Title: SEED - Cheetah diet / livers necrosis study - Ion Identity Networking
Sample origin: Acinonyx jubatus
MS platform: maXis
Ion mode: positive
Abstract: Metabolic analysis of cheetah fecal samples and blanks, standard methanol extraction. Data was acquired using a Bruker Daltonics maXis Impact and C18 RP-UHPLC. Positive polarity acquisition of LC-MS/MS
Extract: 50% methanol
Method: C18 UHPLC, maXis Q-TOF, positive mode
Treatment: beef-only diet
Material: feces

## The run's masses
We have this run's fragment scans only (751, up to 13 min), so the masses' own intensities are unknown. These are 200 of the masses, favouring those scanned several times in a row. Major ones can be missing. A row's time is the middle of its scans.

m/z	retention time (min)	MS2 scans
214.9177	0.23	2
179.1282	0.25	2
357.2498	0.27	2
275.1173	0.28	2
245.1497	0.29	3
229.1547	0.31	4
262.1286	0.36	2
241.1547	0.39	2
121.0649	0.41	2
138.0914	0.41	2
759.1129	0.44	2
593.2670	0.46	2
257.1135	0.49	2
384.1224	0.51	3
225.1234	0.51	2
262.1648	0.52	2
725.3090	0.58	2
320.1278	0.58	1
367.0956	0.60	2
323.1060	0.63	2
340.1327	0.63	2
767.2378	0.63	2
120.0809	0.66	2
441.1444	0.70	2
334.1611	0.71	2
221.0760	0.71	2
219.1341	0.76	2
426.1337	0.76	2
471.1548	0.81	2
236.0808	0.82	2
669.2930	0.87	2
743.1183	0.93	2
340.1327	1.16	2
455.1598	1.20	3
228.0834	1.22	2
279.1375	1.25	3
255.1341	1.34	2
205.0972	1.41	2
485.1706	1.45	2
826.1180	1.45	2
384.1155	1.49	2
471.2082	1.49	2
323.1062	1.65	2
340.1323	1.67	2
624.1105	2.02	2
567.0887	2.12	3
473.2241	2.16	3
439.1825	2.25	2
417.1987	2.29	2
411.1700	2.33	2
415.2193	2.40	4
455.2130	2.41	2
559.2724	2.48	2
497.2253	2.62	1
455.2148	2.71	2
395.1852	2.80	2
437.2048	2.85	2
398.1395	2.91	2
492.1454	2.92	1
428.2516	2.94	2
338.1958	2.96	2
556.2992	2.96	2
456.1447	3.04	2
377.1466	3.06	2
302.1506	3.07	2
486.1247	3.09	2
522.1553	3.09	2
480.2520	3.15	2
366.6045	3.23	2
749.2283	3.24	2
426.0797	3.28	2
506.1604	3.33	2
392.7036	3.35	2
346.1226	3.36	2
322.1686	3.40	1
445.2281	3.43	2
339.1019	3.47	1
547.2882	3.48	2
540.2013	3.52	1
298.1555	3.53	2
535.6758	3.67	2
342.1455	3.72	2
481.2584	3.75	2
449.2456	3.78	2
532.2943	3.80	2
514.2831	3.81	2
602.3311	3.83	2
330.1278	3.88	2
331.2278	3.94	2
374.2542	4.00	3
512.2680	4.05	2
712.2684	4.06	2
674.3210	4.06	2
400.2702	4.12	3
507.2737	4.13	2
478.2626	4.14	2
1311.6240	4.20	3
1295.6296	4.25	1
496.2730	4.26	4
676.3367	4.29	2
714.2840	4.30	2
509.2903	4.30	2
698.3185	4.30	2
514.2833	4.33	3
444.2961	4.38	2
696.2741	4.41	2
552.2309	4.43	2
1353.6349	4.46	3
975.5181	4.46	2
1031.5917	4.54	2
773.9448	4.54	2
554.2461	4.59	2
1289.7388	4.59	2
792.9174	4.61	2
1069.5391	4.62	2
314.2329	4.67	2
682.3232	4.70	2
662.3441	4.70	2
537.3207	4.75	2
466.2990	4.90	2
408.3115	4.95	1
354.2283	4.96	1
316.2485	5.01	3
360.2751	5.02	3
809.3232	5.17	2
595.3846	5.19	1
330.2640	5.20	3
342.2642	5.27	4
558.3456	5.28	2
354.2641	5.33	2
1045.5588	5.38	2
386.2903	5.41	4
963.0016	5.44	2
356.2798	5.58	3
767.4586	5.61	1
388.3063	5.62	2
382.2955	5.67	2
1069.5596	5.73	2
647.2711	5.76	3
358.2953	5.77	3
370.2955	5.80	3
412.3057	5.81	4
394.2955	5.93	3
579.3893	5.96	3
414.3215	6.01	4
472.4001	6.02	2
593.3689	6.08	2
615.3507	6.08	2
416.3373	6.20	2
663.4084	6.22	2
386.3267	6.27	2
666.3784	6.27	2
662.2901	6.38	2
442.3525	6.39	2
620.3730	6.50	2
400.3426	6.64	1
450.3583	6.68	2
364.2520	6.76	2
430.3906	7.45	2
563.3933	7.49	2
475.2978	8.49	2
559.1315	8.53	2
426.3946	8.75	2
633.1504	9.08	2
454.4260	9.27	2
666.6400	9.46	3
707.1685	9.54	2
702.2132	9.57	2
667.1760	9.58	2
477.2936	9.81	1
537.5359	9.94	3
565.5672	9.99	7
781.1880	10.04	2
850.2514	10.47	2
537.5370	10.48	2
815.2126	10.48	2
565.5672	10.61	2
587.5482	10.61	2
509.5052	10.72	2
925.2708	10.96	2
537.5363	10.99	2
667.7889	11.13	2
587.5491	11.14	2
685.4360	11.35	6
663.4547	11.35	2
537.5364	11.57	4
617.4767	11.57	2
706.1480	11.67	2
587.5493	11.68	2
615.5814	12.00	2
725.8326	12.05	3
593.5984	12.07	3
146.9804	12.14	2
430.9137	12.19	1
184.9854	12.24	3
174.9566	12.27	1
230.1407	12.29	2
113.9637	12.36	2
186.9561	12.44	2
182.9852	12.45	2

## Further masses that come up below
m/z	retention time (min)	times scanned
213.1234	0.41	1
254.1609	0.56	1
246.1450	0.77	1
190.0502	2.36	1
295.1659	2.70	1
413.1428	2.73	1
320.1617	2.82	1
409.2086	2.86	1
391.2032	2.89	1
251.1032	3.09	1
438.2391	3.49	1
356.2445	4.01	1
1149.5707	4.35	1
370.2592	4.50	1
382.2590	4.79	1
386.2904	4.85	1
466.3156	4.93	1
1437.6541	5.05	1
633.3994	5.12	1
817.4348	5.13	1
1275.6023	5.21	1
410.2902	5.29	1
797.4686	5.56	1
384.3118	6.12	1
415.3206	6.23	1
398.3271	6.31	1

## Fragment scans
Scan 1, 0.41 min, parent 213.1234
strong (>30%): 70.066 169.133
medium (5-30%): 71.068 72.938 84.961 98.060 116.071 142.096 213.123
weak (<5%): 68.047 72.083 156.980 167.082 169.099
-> [M+H]+ of C10H16N2O3; probably Pro-Pro, O=C(O)C1CCCN1C(=O)C1CCCN1 or a near isomer.
Assigned peaks: m/z 213.123 C10H17N2O3+ (precursor); m/z 169.133 C9H17N2O+ loss of CO2; m/z 116.071 C5H10NO2+ loss of C5H7NO; m/z 98.060 C5H8NO+; m/z 70.066 C4H8N+

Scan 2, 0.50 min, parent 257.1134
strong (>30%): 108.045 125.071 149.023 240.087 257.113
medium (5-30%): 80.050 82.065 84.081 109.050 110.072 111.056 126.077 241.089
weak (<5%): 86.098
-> [M+H]+ of C11H16N2O5; best candidate, uncertain: 1-(beta-Ribofuranosyl)-1,4-dihydronicotinamide, NC(=O)C1=CN(C2OC(CO)C(O)C2O)C=CC1.
Assigned peaks: m/z 257.113 C11H17N2O5+ (precursor); m/z 240.087 C11H14NO5+ loss of NH3; m/z 149.023 C8H5O3+; m/z 125.071 C6H9N2O+; m/z 111.056 C5H7N2O+; m/z 108.045 C6H6NO+; m/z 84.081 C5H10N+; m/z 82.065 C5H8N+; m/z 80.050 C5H6N+
Possible structures for C11H16N2O5 [M+H]+ (probability): 1-(beta-Ribofuranosyl)-1,4-dihydronicotinamide, NC(=O)C1=CN(C2OC(CO)C(O)C2O)C=CC1 0.55; NC(=O)C1=CN(C2(O)COC(CO)C2O)C=CC1 0.03; none of these 0.42

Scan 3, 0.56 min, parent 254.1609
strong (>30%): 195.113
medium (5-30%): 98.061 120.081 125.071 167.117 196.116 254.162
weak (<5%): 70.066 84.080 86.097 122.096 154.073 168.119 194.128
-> [M+H]+ of C11H19N5O2; a weak lead is Verpacamide A, NC(N)=NCCCC1NC(=O)C2CCCN2C1=O or something close to it.
Assigned peaks: m/z 254.162 C11H20N5O2+ (precursor); m/z 195.113 C10H15N2O2+ loss of CH5N3; m/z 167.117 C7H13N5+•; m/z 154.073 C5H8N5O+; m/z 125.071 C6H9N2O+; m/z 120.081 C8H10N+; m/z 98.061 C5H8NO+

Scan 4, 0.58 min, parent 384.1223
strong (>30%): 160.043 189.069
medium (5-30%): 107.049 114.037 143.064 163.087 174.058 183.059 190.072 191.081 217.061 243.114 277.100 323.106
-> [M+H]+ of C16H21N3O6S; a weak lead is amoxicilloic acid, CC1(C)SC(C(NC(=O)C(N)c2ccc(O)cc2)C(=O)O)NC1C(=O)O or something close to it.
Assigned peaks: m/z 323.106 C15H19N2O4S+ loss of CH3NO2; m/z 277.100 C14H17N2O2S+; m/z 243.114 C14H15N2O2+; m/z 217.061 C11H9N2O3+; m/z 183.059 C8H11N2OS+; m/z 163.087 C9H11N2O+; m/z 160.043 C6H10NO2S+; m/z 143.064 C6H11N2S+; m/z 114.037 C5H8NS+; m/z 107.049 C7H7O+

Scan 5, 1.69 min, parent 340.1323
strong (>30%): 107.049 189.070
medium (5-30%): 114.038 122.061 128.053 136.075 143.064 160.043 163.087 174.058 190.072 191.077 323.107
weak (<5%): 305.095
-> [M+H]+ of C15H21N3O4S; best candidate, uncertain: CC1(C)SC(CNC(=O)C(N)c2ccc(O)cc2)NC1C(=O)O.
Assigned peaks: m/z 323.107 C15H19N2O4S+ loss of NH3; m/z 305.095 C15H17N2O3S+ loss of H2O + NH3; m/z 189.070 C7H13N2O2S+; m/z 174.058 C7H12NO2S+; m/z 163.087 C9H11N2O+; m/z 160.043 C6H10NO2S+; m/z 143.064 C6H11N2S+; m/z 136.075 C8H10NO+; m/z 128.053 C6H10NS+; m/z 122.061 C7H8NO+; m/z 114.038 C5H8NS+; m/z 107.049 C7H7O+
Possible structures for C15H21N3O4S [M+H]+ (probability): CC1(C)SC(CNC(=O)C(N)c2ccc(O)cc2)NC1C(=O)O 0.63; none of these 0.37

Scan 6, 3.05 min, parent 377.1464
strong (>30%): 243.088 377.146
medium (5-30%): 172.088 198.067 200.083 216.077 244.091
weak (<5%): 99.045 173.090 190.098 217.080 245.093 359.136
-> Putatively Riboflavin (C17H20N4O6, [M+H]+): Cc1cc2nc3c(=O)[nH]c(=O)nc-3n(CC(O)C(O)C(O)CO)c2cc1C.
Assigned peaks: m/z 377.146 C17H21N4O6+ (precursor); m/z 359.136 C17H19N4O5+ loss of H2O; m/z 243.088 C12H11N4O2+; m/z 200.083 C11H10N3O+; m/z 198.067 C11H8N3O+; m/z 172.088 C10H10N3+; m/z 99.045 C5H7O2+

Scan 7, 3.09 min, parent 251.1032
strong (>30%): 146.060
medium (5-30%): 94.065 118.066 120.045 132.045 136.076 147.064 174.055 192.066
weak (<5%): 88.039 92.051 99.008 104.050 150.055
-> [M+H]+ of C12H14N2O4; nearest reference CC(=O)NC(CC(=O)c1ccccc1N)C(=O)O, or a close isomer.
Assigned peaks: m/z 192.066 C10H10NO3+ loss of C2H5NO; m/z 174.055 C10H8NO2+ loss of C2H7NO2; m/z 150.055 C8H8NO2+; m/z 146.060 C9H8NO+; m/z 136.076 C8H10NO+; m/z 132.045 C8H6NO+; m/z 120.045 C7H6NO+; m/z 104.050 C7H6N+; m/z 99.008 C4H3O3+; m/z 94.065 C6H8N+; m/z 88.039 C3H6NO2+

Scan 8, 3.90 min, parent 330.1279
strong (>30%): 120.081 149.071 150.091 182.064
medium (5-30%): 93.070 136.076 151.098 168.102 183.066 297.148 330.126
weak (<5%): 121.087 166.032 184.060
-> Level 2: Ufiprazole | C17H19N3O2S | [M+H]+ | COc1ccc2nc(SCc3ncc(C)c(OC)c3C)[nH]c2c1.
Assigned peaks: m/z 330.126 C17H20N3O2S+ (precursor); m/z 297.148 C17H19N3O2+•; m/z 182.064 C9H12NOS+; m/z 168.102 C9H14NO2+; m/z 166.032 C8H8NOS+; m/z 150.091 C9H12NO+; m/z 149.071 C8H9N2O+; m/z 136.076 C8H10NO+; m/z 120.081 C8H10N+; m/z 93.070 C7H9+

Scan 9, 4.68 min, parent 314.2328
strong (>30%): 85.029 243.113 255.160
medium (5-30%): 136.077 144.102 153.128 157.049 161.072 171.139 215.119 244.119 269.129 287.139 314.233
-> Fragments are those of a acylcarnitine. Mass fits CAR 10:1, C17H31NO4, as [M+H]+.
Assigned peaks: m/z 314.233 C17H32NO4+ (precursor); m/z 255.160 C14H23O4+ loss of C3H9N; m/z 171.139 C10H19O2+; m/z 153.128 C10H17O+; m/z 144.102 C7H14NO2+; m/z 85.029 C4H5O2+

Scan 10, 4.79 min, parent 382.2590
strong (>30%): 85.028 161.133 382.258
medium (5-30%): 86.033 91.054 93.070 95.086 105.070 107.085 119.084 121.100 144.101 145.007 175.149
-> acylcarnitine; CAR 14:3;O; C21H35NO5; [M+H]+.
Assigned peaks: m/z 382.258 C21H36NO5+ (precursor); m/z 175.149 C13H19+; m/z 161.133 C12H17+; m/z 144.101 C7H14NO2+; m/z 107.085 C8H11+; m/z 105.070 C8H9+; m/z 95.086 C7H11+; m/z 93.070 C7H9+; m/z 91.054 C7H7+; m/z 85.028 C4H5O2+

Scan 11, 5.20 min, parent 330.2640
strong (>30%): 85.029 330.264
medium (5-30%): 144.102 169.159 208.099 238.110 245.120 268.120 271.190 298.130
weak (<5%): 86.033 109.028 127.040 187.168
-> [M+H]+ of CAR 11:0, C18H35NO4 (rule-based lipid annotation).
Assigned peaks: m/z 330.264 C18H36NO4+ (precursor); m/z 271.190 C15H27O4+ loss of C3H9N; m/z 169.159 C11H21O+; m/z 144.102 C7H14NO2+; m/z 127.040 C6H7O3+; m/z 109.028 C6H5O2+; m/z 85.029 C4H5O2+

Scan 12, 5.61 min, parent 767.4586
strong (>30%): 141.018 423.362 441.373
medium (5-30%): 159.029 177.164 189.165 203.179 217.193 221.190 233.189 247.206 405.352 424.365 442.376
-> [M+H]+ of C41H66O13; probably Soyasaponin IV, CC1(C)CC(O)C2(C)CCC3(C)C(=CCC4C5(C)CCC(OC6OC(C(=O)O)C(O)C(O)C6OC6OCC(O)C(O)C6O)C(C)(CO)C5CCC43C)C2C1 or a near isomer.
Assigned peaks: m/z 441.373 C30H49O2+; m/z 423.362 C30H47O+; m/z 405.352 C30H45+; m/z 247.206 C17H27O+; m/z 221.190 C15H25O+; m/z 203.179 C15H23+; m/z 189.165 C14H21+; m/z 177.164 C13H21+; m/z 159.029 C6H7O5+; m/z 141.018 C6H5O4+
Possible structures for C41H66O13 [M+H]+ (probability): Soyasaponin IV, CC1(C)CC(O)C2(C)CCC3(C)C(=CCC4C5(C)CCC(OC6OC(C(=O)O)C(O)C(O)C6OC6OCC(O)C(O)C6O)C(C)(CO)C5CCC43C)C2C1 0.31; CC1(C)CC(O)C2(C)CCC3(C)C(=CCC4C5(C)CCC(OC6OC(C(=O)O)C(O)C(O)C6OC6OC(CO)C(O)C6O)C(C)(CO)C5CCC43C)C2C1 0.05; none of these 0.64

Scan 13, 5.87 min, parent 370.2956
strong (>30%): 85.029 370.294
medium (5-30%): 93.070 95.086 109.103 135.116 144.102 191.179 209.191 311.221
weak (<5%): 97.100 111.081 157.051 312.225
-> CAR 14:1, C21H39NO4, [M+H]+; acylcarnitine by its class-specific fragments.
Assigned peaks: m/z 370.294 C21H40NO4+ (precursor); m/z 311.221 C18H31O4+ loss of C3H9N; m/z 209.191 C14H25O+; m/z 144.102 C7H14NO2+; m/z 135.116 C10H15+; m/z 95.086 C7H11+; m/z 93.070 C7H9+; m/z 85.029 C4H5O2+

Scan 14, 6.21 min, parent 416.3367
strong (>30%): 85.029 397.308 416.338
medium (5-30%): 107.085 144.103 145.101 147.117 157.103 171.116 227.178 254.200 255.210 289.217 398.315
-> Level 3: CAR 16:0;O | C23H45NO5 | [M+H]+.
Assigned peaks: m/z 416.338 C23H46NO5+ (precursor); m/z 147.117 C11H15+; m/z 145.101 C11H13+; m/z 144.103 C7H14NO2+; m/z 107.085 C8H11+; m/z 85.029 C4H5O2+

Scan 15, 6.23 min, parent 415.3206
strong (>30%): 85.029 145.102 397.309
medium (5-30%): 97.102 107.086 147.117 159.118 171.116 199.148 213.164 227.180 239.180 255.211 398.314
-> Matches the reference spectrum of trihydroxycholestanoic acid. Formula C27H46O5, ion [M+H-2H2O]+, structure CC(CCCC(C)C1CCC2C3C(O)CC4CC(O)CCC4(C)C3CC(O)C12C)C(=O)O.
Assigned peaks: m/z 397.309 C27H41O2+ loss of H2O; m/z 255.211 C19H27+; m/z 239.180 C18H23+; m/z 227.180 C17H23+; m/z 213.164 C16H21+; m/z 199.148 C15H19+; m/z 171.116 C13H15+; m/z 159.118 C12H15+; m/z 147.117 C11H15+; m/z 145.102 C11H13+; m/z 107.086 C8H11+

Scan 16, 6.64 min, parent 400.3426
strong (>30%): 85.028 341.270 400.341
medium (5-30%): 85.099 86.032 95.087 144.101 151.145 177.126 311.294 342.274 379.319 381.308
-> Fragments are those of a acylcarnitine. Mass fits CAR 16:0, C23H45NO4, as [M+H]+.
Assigned peaks: m/z 400.341 C23H46NO4+ (precursor); m/z 341.270 C20H37O4+ loss of C3H9N; m/z 144.101 C7H14NO2+; m/z 95.087 C7H11+; m/z 85.028 C4H5O2+

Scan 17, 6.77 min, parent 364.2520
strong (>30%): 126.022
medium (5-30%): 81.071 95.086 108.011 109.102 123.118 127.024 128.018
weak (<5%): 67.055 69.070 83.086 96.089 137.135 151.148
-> Putatively Tau-C16:0 (C18H37NO4S, [M+H]+): CCCCCCCCCCCCCCCC(=O)NCCS(=O)(=O)O The spectrum does not place double bonds or branches.
Assigned peaks: m/z 128.018 C5H6NOS+; m/z 126.022 C2H8NO3S+; m/z 123.118 C9H15+; m/z 109.102 C8H13+; m/z 108.011 C2H6NO2S+; m/z 95.086 C7H11+; m/z 83.086 C6H11+; m/z 81.071 C6H9+

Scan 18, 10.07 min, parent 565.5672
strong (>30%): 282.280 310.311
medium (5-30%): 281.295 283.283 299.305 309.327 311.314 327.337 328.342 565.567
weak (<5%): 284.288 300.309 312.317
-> [M+H]+ of C36H72N2O2; probably N-[2-(hexadecanoylamino)ethyl]octadecanamide, CCCCCCCCCCCCCCCCCC(=O)NCCNC(=O)CCCCCCCCCCCCCCC or a near isomer.
Assigned peaks: m/z 565.567 C36H73N2O2+ (precursor); m/z 327.337 C20H43N2O+; m/z 310.311 C20H40NO+; m/z 309.327 C20H41N2+; m/z 299.305 C18H39N2O+; m/z 282.280 C18H36NO+; m/z 281.295 C18H37N2+

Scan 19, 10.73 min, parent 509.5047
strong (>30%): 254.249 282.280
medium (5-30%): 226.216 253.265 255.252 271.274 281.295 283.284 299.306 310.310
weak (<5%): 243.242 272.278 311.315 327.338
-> [M+H]+ of C32H64N2O2; a weak lead is N-[2-(tetradecanoylamino)ethyl]hexadecanamide, CCCCCCCCCCCCCCCC(=O)NCCNC(=O)CCCCCCCCCCCCC or something close to it.
Assigned peaks: m/z 327.338 C20H43N2O+; m/z 310.310 C20H40NO+; m/z 299.306 C18H39N2O+; m/z 282.280 C18H36NO+; m/z 281.295 C18H37N2+; m/z 254.249 C16H32NO+; m/z 253.265 C16H33N2+

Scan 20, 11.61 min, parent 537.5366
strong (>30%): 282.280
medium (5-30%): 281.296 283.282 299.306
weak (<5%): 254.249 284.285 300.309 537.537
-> [M+H]+ of C34H68N2O2; a weak lead is N-[2-(hexadecanoylamino)ethyl]hexadecanamide, CCCCCCCCCCCCCCCC(=O)NCCNC(=O)CCCCCCCCCCCCCCC or something close to it.
Assigned peaks: m/z 537.537 C34H69N2O2+ (precursor); m/z 299.306 C18H39N2O+; m/z 282.280 C18H36NO+; m/z 281.296 C18H37N2+

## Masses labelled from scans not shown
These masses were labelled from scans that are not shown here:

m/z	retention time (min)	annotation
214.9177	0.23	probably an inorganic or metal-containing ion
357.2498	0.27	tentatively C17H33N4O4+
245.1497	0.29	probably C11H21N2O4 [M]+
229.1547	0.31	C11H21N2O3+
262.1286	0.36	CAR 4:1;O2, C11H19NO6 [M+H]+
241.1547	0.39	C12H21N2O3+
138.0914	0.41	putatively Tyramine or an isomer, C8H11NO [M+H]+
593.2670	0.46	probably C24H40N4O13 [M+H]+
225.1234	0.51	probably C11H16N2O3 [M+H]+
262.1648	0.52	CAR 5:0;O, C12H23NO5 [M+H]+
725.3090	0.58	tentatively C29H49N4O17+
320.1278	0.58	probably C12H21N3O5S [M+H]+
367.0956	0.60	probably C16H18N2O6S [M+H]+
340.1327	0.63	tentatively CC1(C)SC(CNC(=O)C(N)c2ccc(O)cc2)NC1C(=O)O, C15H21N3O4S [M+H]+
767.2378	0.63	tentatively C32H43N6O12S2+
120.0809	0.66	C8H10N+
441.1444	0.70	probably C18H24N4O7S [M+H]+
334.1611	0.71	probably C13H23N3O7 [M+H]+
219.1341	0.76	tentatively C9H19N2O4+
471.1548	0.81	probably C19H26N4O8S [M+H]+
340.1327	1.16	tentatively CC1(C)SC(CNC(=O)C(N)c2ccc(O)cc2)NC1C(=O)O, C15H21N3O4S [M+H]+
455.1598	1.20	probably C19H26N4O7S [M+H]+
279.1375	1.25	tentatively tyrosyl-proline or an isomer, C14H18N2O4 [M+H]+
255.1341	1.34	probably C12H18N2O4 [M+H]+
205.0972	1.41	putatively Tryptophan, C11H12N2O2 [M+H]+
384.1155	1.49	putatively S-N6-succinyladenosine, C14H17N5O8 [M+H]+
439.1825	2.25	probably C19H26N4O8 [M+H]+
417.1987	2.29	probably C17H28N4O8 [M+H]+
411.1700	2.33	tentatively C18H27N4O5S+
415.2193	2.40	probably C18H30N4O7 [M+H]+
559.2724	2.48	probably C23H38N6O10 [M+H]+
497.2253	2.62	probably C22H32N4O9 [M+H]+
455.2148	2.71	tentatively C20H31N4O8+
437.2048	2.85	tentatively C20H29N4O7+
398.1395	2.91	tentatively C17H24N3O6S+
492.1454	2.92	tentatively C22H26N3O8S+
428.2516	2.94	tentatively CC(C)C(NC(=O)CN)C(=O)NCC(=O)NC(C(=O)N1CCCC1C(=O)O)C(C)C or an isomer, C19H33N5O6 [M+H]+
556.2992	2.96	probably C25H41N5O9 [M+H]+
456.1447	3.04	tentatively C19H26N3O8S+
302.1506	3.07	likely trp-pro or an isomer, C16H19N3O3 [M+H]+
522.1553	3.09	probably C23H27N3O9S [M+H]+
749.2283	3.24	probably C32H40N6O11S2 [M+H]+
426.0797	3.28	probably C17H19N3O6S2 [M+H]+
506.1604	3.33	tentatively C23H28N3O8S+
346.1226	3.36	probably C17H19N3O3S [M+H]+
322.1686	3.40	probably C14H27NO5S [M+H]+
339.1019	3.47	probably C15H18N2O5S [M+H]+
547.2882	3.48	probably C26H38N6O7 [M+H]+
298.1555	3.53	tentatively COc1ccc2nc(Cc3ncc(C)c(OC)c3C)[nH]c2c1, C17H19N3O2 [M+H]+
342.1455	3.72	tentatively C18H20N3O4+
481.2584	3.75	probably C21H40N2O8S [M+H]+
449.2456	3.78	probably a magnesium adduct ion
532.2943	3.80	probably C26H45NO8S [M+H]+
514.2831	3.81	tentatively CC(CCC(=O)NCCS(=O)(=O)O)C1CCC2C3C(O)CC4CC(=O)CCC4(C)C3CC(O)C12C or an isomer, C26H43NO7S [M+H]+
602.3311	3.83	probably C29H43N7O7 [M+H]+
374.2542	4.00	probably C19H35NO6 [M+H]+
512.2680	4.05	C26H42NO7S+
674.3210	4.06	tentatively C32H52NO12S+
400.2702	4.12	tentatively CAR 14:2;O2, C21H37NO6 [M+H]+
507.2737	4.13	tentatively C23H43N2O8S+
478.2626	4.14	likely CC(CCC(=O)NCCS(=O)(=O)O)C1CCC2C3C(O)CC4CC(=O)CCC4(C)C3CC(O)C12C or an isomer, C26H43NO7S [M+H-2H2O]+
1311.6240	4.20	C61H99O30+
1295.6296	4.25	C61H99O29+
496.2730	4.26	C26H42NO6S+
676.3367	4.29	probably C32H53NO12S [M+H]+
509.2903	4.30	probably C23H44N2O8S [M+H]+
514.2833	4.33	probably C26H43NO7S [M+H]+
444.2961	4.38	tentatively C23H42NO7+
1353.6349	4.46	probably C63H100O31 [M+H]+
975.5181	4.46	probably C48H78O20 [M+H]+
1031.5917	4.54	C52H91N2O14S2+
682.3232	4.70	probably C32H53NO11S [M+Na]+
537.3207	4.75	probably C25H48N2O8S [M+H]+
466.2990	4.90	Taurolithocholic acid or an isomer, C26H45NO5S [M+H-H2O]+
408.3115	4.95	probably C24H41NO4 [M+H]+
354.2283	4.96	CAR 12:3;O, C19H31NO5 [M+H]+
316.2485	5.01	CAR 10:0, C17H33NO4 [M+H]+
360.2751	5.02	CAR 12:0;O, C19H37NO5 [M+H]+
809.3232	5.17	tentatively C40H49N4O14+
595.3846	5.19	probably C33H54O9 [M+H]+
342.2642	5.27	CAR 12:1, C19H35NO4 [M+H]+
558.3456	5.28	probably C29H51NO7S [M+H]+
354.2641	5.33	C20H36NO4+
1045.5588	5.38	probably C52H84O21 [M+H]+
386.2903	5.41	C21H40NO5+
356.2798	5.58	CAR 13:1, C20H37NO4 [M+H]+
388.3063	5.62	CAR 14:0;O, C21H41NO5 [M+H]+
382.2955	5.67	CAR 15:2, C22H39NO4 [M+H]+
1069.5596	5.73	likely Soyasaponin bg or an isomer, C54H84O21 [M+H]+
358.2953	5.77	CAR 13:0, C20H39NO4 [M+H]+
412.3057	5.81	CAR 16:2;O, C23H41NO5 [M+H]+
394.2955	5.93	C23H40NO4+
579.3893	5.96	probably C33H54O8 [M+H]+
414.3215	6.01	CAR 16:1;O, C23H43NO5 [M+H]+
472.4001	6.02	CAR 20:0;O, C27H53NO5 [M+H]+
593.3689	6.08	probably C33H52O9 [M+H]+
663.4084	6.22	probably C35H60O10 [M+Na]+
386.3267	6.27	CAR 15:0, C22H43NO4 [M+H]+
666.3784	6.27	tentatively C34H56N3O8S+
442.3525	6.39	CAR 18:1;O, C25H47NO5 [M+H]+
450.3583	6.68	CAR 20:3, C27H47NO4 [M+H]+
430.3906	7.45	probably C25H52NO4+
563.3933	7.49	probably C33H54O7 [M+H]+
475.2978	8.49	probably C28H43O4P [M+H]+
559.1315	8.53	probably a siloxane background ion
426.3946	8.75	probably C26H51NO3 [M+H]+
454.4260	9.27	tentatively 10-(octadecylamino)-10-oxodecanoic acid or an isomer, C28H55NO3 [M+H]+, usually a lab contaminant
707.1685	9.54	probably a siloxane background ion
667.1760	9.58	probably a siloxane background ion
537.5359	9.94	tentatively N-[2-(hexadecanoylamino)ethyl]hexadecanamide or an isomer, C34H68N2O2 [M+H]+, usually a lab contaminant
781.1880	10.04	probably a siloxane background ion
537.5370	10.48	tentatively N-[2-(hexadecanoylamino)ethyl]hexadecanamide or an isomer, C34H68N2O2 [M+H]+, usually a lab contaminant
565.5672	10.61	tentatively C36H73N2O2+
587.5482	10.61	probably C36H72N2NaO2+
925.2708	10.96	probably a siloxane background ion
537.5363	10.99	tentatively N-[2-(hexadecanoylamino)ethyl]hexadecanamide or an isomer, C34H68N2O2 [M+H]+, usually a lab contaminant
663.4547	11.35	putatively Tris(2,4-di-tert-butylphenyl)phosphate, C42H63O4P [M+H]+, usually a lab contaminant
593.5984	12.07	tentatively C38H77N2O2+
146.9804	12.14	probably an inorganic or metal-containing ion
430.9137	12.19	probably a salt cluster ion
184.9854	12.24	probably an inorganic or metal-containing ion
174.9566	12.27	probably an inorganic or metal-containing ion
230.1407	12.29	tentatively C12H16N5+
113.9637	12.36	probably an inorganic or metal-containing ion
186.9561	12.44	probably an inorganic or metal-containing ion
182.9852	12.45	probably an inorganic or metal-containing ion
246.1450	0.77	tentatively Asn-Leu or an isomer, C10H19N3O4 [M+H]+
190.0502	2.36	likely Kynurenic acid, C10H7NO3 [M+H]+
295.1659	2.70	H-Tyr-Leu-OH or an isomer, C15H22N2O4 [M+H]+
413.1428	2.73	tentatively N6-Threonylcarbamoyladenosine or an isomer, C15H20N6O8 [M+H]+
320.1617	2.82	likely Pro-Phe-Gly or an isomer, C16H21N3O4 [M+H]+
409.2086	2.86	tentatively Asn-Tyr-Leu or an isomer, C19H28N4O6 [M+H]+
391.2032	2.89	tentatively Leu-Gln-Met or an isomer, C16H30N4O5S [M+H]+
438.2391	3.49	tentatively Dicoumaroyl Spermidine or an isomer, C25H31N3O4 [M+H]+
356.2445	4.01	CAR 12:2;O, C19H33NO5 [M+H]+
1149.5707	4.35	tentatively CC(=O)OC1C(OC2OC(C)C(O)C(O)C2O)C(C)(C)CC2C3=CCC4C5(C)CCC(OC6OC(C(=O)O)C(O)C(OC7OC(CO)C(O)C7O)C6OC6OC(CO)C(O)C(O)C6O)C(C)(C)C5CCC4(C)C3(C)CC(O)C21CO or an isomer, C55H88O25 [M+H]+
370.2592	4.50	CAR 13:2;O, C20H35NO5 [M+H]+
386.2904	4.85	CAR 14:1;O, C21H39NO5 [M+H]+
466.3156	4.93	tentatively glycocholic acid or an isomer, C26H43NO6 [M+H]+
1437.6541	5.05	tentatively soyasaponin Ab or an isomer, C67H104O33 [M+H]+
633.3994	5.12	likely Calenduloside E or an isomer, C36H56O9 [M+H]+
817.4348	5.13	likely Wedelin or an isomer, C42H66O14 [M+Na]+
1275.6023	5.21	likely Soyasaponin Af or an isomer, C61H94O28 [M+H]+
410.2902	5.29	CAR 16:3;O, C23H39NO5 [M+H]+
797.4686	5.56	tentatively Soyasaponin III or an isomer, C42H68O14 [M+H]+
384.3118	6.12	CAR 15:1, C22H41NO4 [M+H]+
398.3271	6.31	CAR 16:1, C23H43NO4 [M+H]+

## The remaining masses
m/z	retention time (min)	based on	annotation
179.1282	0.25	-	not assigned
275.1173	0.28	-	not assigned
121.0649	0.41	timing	probably [M+H-NH3]+ of the molecule that gives 138.0914 (putatively Tyramine or an isomer)
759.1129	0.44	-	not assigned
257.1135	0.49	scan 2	tentatively 1-(beta-Ribofuranosyl)-1,4-dihydronicotinamide, C11H16N2O5 [M+H]+
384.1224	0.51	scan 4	tentatively amoxicilloic acid or an isomer, C16H21N3O6S [M+H]+
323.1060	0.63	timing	probably [M+H-NH3]+ of the molecule that gives 340.1327 (tentatively CC1(C)SC(CNC(=O)C(N)c2ccc(O)cc2)NC1C(=O)O)
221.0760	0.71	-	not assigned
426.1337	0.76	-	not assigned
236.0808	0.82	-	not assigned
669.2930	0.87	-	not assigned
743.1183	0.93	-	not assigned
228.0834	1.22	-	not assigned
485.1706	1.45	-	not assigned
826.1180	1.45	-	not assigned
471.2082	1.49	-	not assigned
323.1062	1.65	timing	probably [M+H-NH3]+ of the molecule that gives 340.1323 (tentatively CC1(C)SC(CNC(=O)C(N)c2ccc(O)cc2)NC1C(=O)O)
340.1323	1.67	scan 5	tentatively CC1(C)SC(CNC(=O)C(N)c2ccc(O)cc2)NC1C(=O)O, C15H21N3O4S [M+H]+
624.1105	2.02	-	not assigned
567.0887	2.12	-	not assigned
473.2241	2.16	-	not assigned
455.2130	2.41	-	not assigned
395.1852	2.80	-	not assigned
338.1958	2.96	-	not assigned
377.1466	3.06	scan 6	putatively Riboflavin, C17H20N4O6 [M+H]+
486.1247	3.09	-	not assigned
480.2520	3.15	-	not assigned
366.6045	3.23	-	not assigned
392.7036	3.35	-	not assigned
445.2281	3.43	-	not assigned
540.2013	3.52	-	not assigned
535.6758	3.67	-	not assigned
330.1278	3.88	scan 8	putatively Ufiprazole, C17H19N3O2S [M+H]+
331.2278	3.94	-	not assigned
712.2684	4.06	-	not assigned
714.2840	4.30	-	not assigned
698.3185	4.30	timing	probably [M+Na]+ of the molecule that gives 676.3367 (C32H53NO12S)
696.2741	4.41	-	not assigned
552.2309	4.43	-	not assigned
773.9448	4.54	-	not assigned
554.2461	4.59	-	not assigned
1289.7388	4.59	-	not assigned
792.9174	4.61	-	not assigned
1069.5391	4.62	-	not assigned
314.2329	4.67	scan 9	CAR 10:1, C17H31NO4 [M+H]+
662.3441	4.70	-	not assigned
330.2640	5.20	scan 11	CAR 11:0, C18H35NO4 [M+H]+
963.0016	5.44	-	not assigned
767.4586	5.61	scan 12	likely Soyasaponin IV or an isomer, C41H66O13 [M+H]+
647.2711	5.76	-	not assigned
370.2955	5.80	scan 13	CAR 14:1, C21H39NO4 [M+H]+
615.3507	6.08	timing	probably [M+Na]+ of the molecule that gives 593.3689 (C33H52O9)
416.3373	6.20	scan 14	CAR 16:0;O, C23H45NO5 [M+H]+
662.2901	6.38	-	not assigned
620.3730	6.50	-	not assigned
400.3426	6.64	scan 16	CAR 16:0, C23H45NO4 [M+H]+
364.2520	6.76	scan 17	putatively Tau-C16:0 or an isomer, C18H37NO4S [M+H]+
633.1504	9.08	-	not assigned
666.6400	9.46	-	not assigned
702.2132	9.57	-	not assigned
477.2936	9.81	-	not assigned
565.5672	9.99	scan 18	likely N-[2-(hexadecanoylamino)ethyl]octadecanamide or an isomer, C36H72N2O2 [M+H]+, usually a lab contaminant
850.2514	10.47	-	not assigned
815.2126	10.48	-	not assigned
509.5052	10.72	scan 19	tentatively N-[2-(tetradecanoylamino)ethyl]hexadecanamide or an isomer, C32H64N2O2 [M+H]+, usually a lab contaminant
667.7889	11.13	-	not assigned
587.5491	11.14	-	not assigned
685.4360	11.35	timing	probably [M+Na]+ of the molecule that gives 663.4547 (putatively Tris(2,4-di-tert-butylphenyl)phosphate), usually a lab contaminant
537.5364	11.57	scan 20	tentatively N-[2-(hexadecanoylamino)ethyl]hexadecanamide or an isomer, C34H68N2O2 [M+H]+, usually a lab contaminant
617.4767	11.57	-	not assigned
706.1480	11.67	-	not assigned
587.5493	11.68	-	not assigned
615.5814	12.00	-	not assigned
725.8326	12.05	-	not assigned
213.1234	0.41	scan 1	likely Pro-Pro or an isomer, C10H16N2O3 [M+H]+
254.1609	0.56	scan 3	tentatively Verpacamide A or an isomer, C11H19N5O2 [M+H]+
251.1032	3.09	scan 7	tentatively CC(=O)NC(CC(=O)c1ccccc1N)C(=O)O or an isomer, C12H14N2O4 [M+H]+
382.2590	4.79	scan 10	CAR 14:3;O, C21H35NO5 [M+H]+
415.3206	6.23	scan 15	putatively trihydroxycholestanoic acid, C27H46O5 [M+H-2H2O]+

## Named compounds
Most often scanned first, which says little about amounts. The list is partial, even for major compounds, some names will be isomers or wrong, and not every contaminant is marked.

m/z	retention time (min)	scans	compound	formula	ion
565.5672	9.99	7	likely N-[2-(hexadecanoylamino)ethyl]octadecanamide or an isomer, usually a lab contaminant	C36H72N2O2	[M+H]+
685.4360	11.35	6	putatively Tris(2,4-di-tert-butylphenyl)phosphate, usually a lab contaminant	C42H63O4P	probably [M+Na]+
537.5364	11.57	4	tentatively N-[2-(hexadecanoylamino)ethyl]hexadecanamide or an isomer, usually a lab contaminant	C34H68N2O2	[M+H]+
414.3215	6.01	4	CAR 16:1;O	C23H43NO5	[M+H]+
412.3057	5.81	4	CAR 16:2;O	C23H41NO5	[M+H]+
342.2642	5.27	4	CAR 12:1	C19H35NO4	[M+H]+
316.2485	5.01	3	CAR 10:0	C17H33NO4	[M+H]+
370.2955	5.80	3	CAR 14:1	C21H39NO4	[M+H]+
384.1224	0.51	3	tentatively amoxicilloic acid or an isomer	C16H21N3O6S	[M+H]+
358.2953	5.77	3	CAR 13:0	C20H39NO4	[M+H]+
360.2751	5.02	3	CAR 12:0;O	C19H37NO5	[M+H]+
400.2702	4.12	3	tentatively CAR 14:2;O2	C21H37NO6	[M+H]+
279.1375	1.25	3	tentatively tyrosyl-proline or an isomer	C14H18N2O4	[M+H]+
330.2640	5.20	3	CAR 11:0	C18H35NO4	[M+H]+
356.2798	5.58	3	CAR 13:1	C20H37NO4	[M+H]+
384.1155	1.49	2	putatively S-N6-succinyladenosine	C14H17N5O8	[M+H]+
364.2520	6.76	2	putatively Tau-C16:0 or an isomer	C18H37NO4S	[M+H]+
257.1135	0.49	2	tentatively 1-(beta-Ribofuranosyl)-1,4-dihydronicotinamide	C11H16N2O5	[M+H]+
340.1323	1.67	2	tentatively CC1(C)SC(CNC(=O)C(N)c2ccc(O)cc2)NC1C(=O)O	C15H21N3O4S	[M+H]+
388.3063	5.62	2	CAR 14:0;O	C21H41NO5	[M+H]+
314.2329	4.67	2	CAR 10:1	C17H31NO4	[M+H]+
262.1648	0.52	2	CAR 5:0;O	C12H23NO5	[M+H]+
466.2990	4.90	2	Taurolithocholic acid or an isomer	C26H45NO5S	[M+H-H2O]+
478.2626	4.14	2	likely CC(CCC(=O)NCCS(=O)(=O)O)C1CCC2C3C(O)CC4CC(=O)CCC4(C)C3CC(O)C12C or an isomer	C26H43NO7S	[M+H-2H2O]+
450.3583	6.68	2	CAR 20:3	C27H47NO4	[M+H]+
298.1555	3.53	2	tentatively COc1ccc2nc(Cc3ncc(C)c(OC)c3C)[nH]c2c1	C17H19N3O2	[M+H]+
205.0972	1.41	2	putatively Tryptophan	C11H12N2O2	[M+H]+
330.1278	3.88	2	putatively Ufiprazole	C17H19N3O2S	[M+H]+
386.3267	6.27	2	CAR 15:0	C22H43NO4	[M+H]+
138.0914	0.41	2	putatively Tyramine or an isomer	C8H11NO	[M+H]+
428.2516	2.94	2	tentatively CC(C)C(NC(=O)CN)C(=O)NCC(=O)NC(C(=O)N1CCCC1C(=O)O)C(C)C or an isomer	C19H33N5O6	[M+H]+
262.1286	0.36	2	CAR 4:1;O2	C11H19NO6	[M+H]+
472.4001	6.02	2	CAR 20:0;O	C27H53NO5	[M+H]+
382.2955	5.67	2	CAR 15:2	C22H39NO4	[M+H]+
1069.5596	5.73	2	likely Soyasaponin bg or an isomer	C54H84O21	[M+H]+
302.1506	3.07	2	likely trp-pro or an isomer	C16H19N3O3	[M+H]+
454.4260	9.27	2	tentatively 10-(octadecylamino)-10-oxodecanoic acid or an isomer, usually a lab contaminant	C28H55NO3	[M+H]+
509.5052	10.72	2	tentatively N-[2-(tetradecanoylamino)ethyl]hexadecanamide or an isomer, usually a lab contaminant	C32H64N2O2	[M+H]+
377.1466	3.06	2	putatively Riboflavin	C17H20N4O6	[M+H]+
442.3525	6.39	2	CAR 18:1;O	C25H47NO5	[M+H]+
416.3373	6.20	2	CAR 16:0;O	C23H45NO5	[M+H]+
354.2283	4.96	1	CAR 12:3;O	C19H31NO5	[M+H]+
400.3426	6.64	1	CAR 16:0	C23H45NO4	[M+H]+
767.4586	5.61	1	likely Soyasaponin IV or an isomer	C41H66O13	[M+H]+
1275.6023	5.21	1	likely Soyasaponin Af or an isomer	C61H94O28	[M+H]+
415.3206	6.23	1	putatively trihydroxycholestanoic acid	C27H46O5	[M+H-2H2O]+
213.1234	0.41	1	likely Pro-Pro or an isomer	C10H16N2O3	[M+H]+
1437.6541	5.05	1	tentatively soyasaponin Ab or an isomer	C67H104O33	[M+H]+
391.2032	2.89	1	tentatively Leu-Gln-Met or an isomer	C16H30N4O5S	[M+H]+
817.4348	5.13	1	likely Wedelin or an isomer	C42H66O14	[M+Na]+
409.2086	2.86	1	tentatively Asn-Tyr-Leu or an isomer	C19H28N4O6	[M+H]+
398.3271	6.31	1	CAR 16:1	C23H43NO4	[M+H]+
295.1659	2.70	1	H-Tyr-Leu-OH or an isomer	C15H22N2O4	[M+H]+
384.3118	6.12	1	CAR 15:1	C22H41NO4	[M+H]+
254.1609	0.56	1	tentatively Verpacamide A or an isomer	C11H19N5O2	[M+H]+
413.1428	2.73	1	tentatively N6-Threonylcarbamoyladenosine or an isomer	C15H20N6O8	[M+H]+
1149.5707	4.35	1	tentatively CC(=O)OC1C(OC2OC(C)C(O)C(O)C2O)C(C)(C)CC2C3=CCC4C5(C)CCC(OC6OC(C(=O)O)C(O)C(OC7OC(CO)C(O)C7O)C6OC6OC(CO)C(O)C(O)C6O)C(C)(C)C5CCC4(C)C3(C)CC(O)C21CO or an isomer	C55H88O25	[M+H]+
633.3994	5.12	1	likely Calenduloside E or an isomer	C36H56O9	[M+H]+
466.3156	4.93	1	tentatively glycocholic acid or an isomer	C26H43NO6	[M+H]+
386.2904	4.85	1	CAR 14:1;O	C21H39NO5	[M+H]+
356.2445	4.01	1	CAR 12:2;O	C19H33NO5	[M+H]+
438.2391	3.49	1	tentatively Dicoumaroyl Spermidine or an isomer	C25H31N3O4	[M+H]+
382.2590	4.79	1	CAR 14:3;O	C21H35NO5	[M+H]+
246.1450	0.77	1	tentatively Asn-Leu or an isomer	C10H19N3O4	[M+H]+
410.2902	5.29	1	CAR 16:3;O	C23H39NO5	[M+H]+
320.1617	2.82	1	likely Pro-Phe-Gly or an isomer	C16H21N3O4	[M+H]+
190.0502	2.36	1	likely Kynurenic acid	C10H7NO3	[M+H]+
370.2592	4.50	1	CAR 13:2;O	C20H35NO5	[M+H]+
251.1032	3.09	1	tentatively CC(=O)NC(CC(=O)c1ccccc1N)C(=O)O or an isomer	C12H14N2O4	[M+H]+
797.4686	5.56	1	tentatively Soyasaponin III or an isomer	C42H68O14	[M+H]+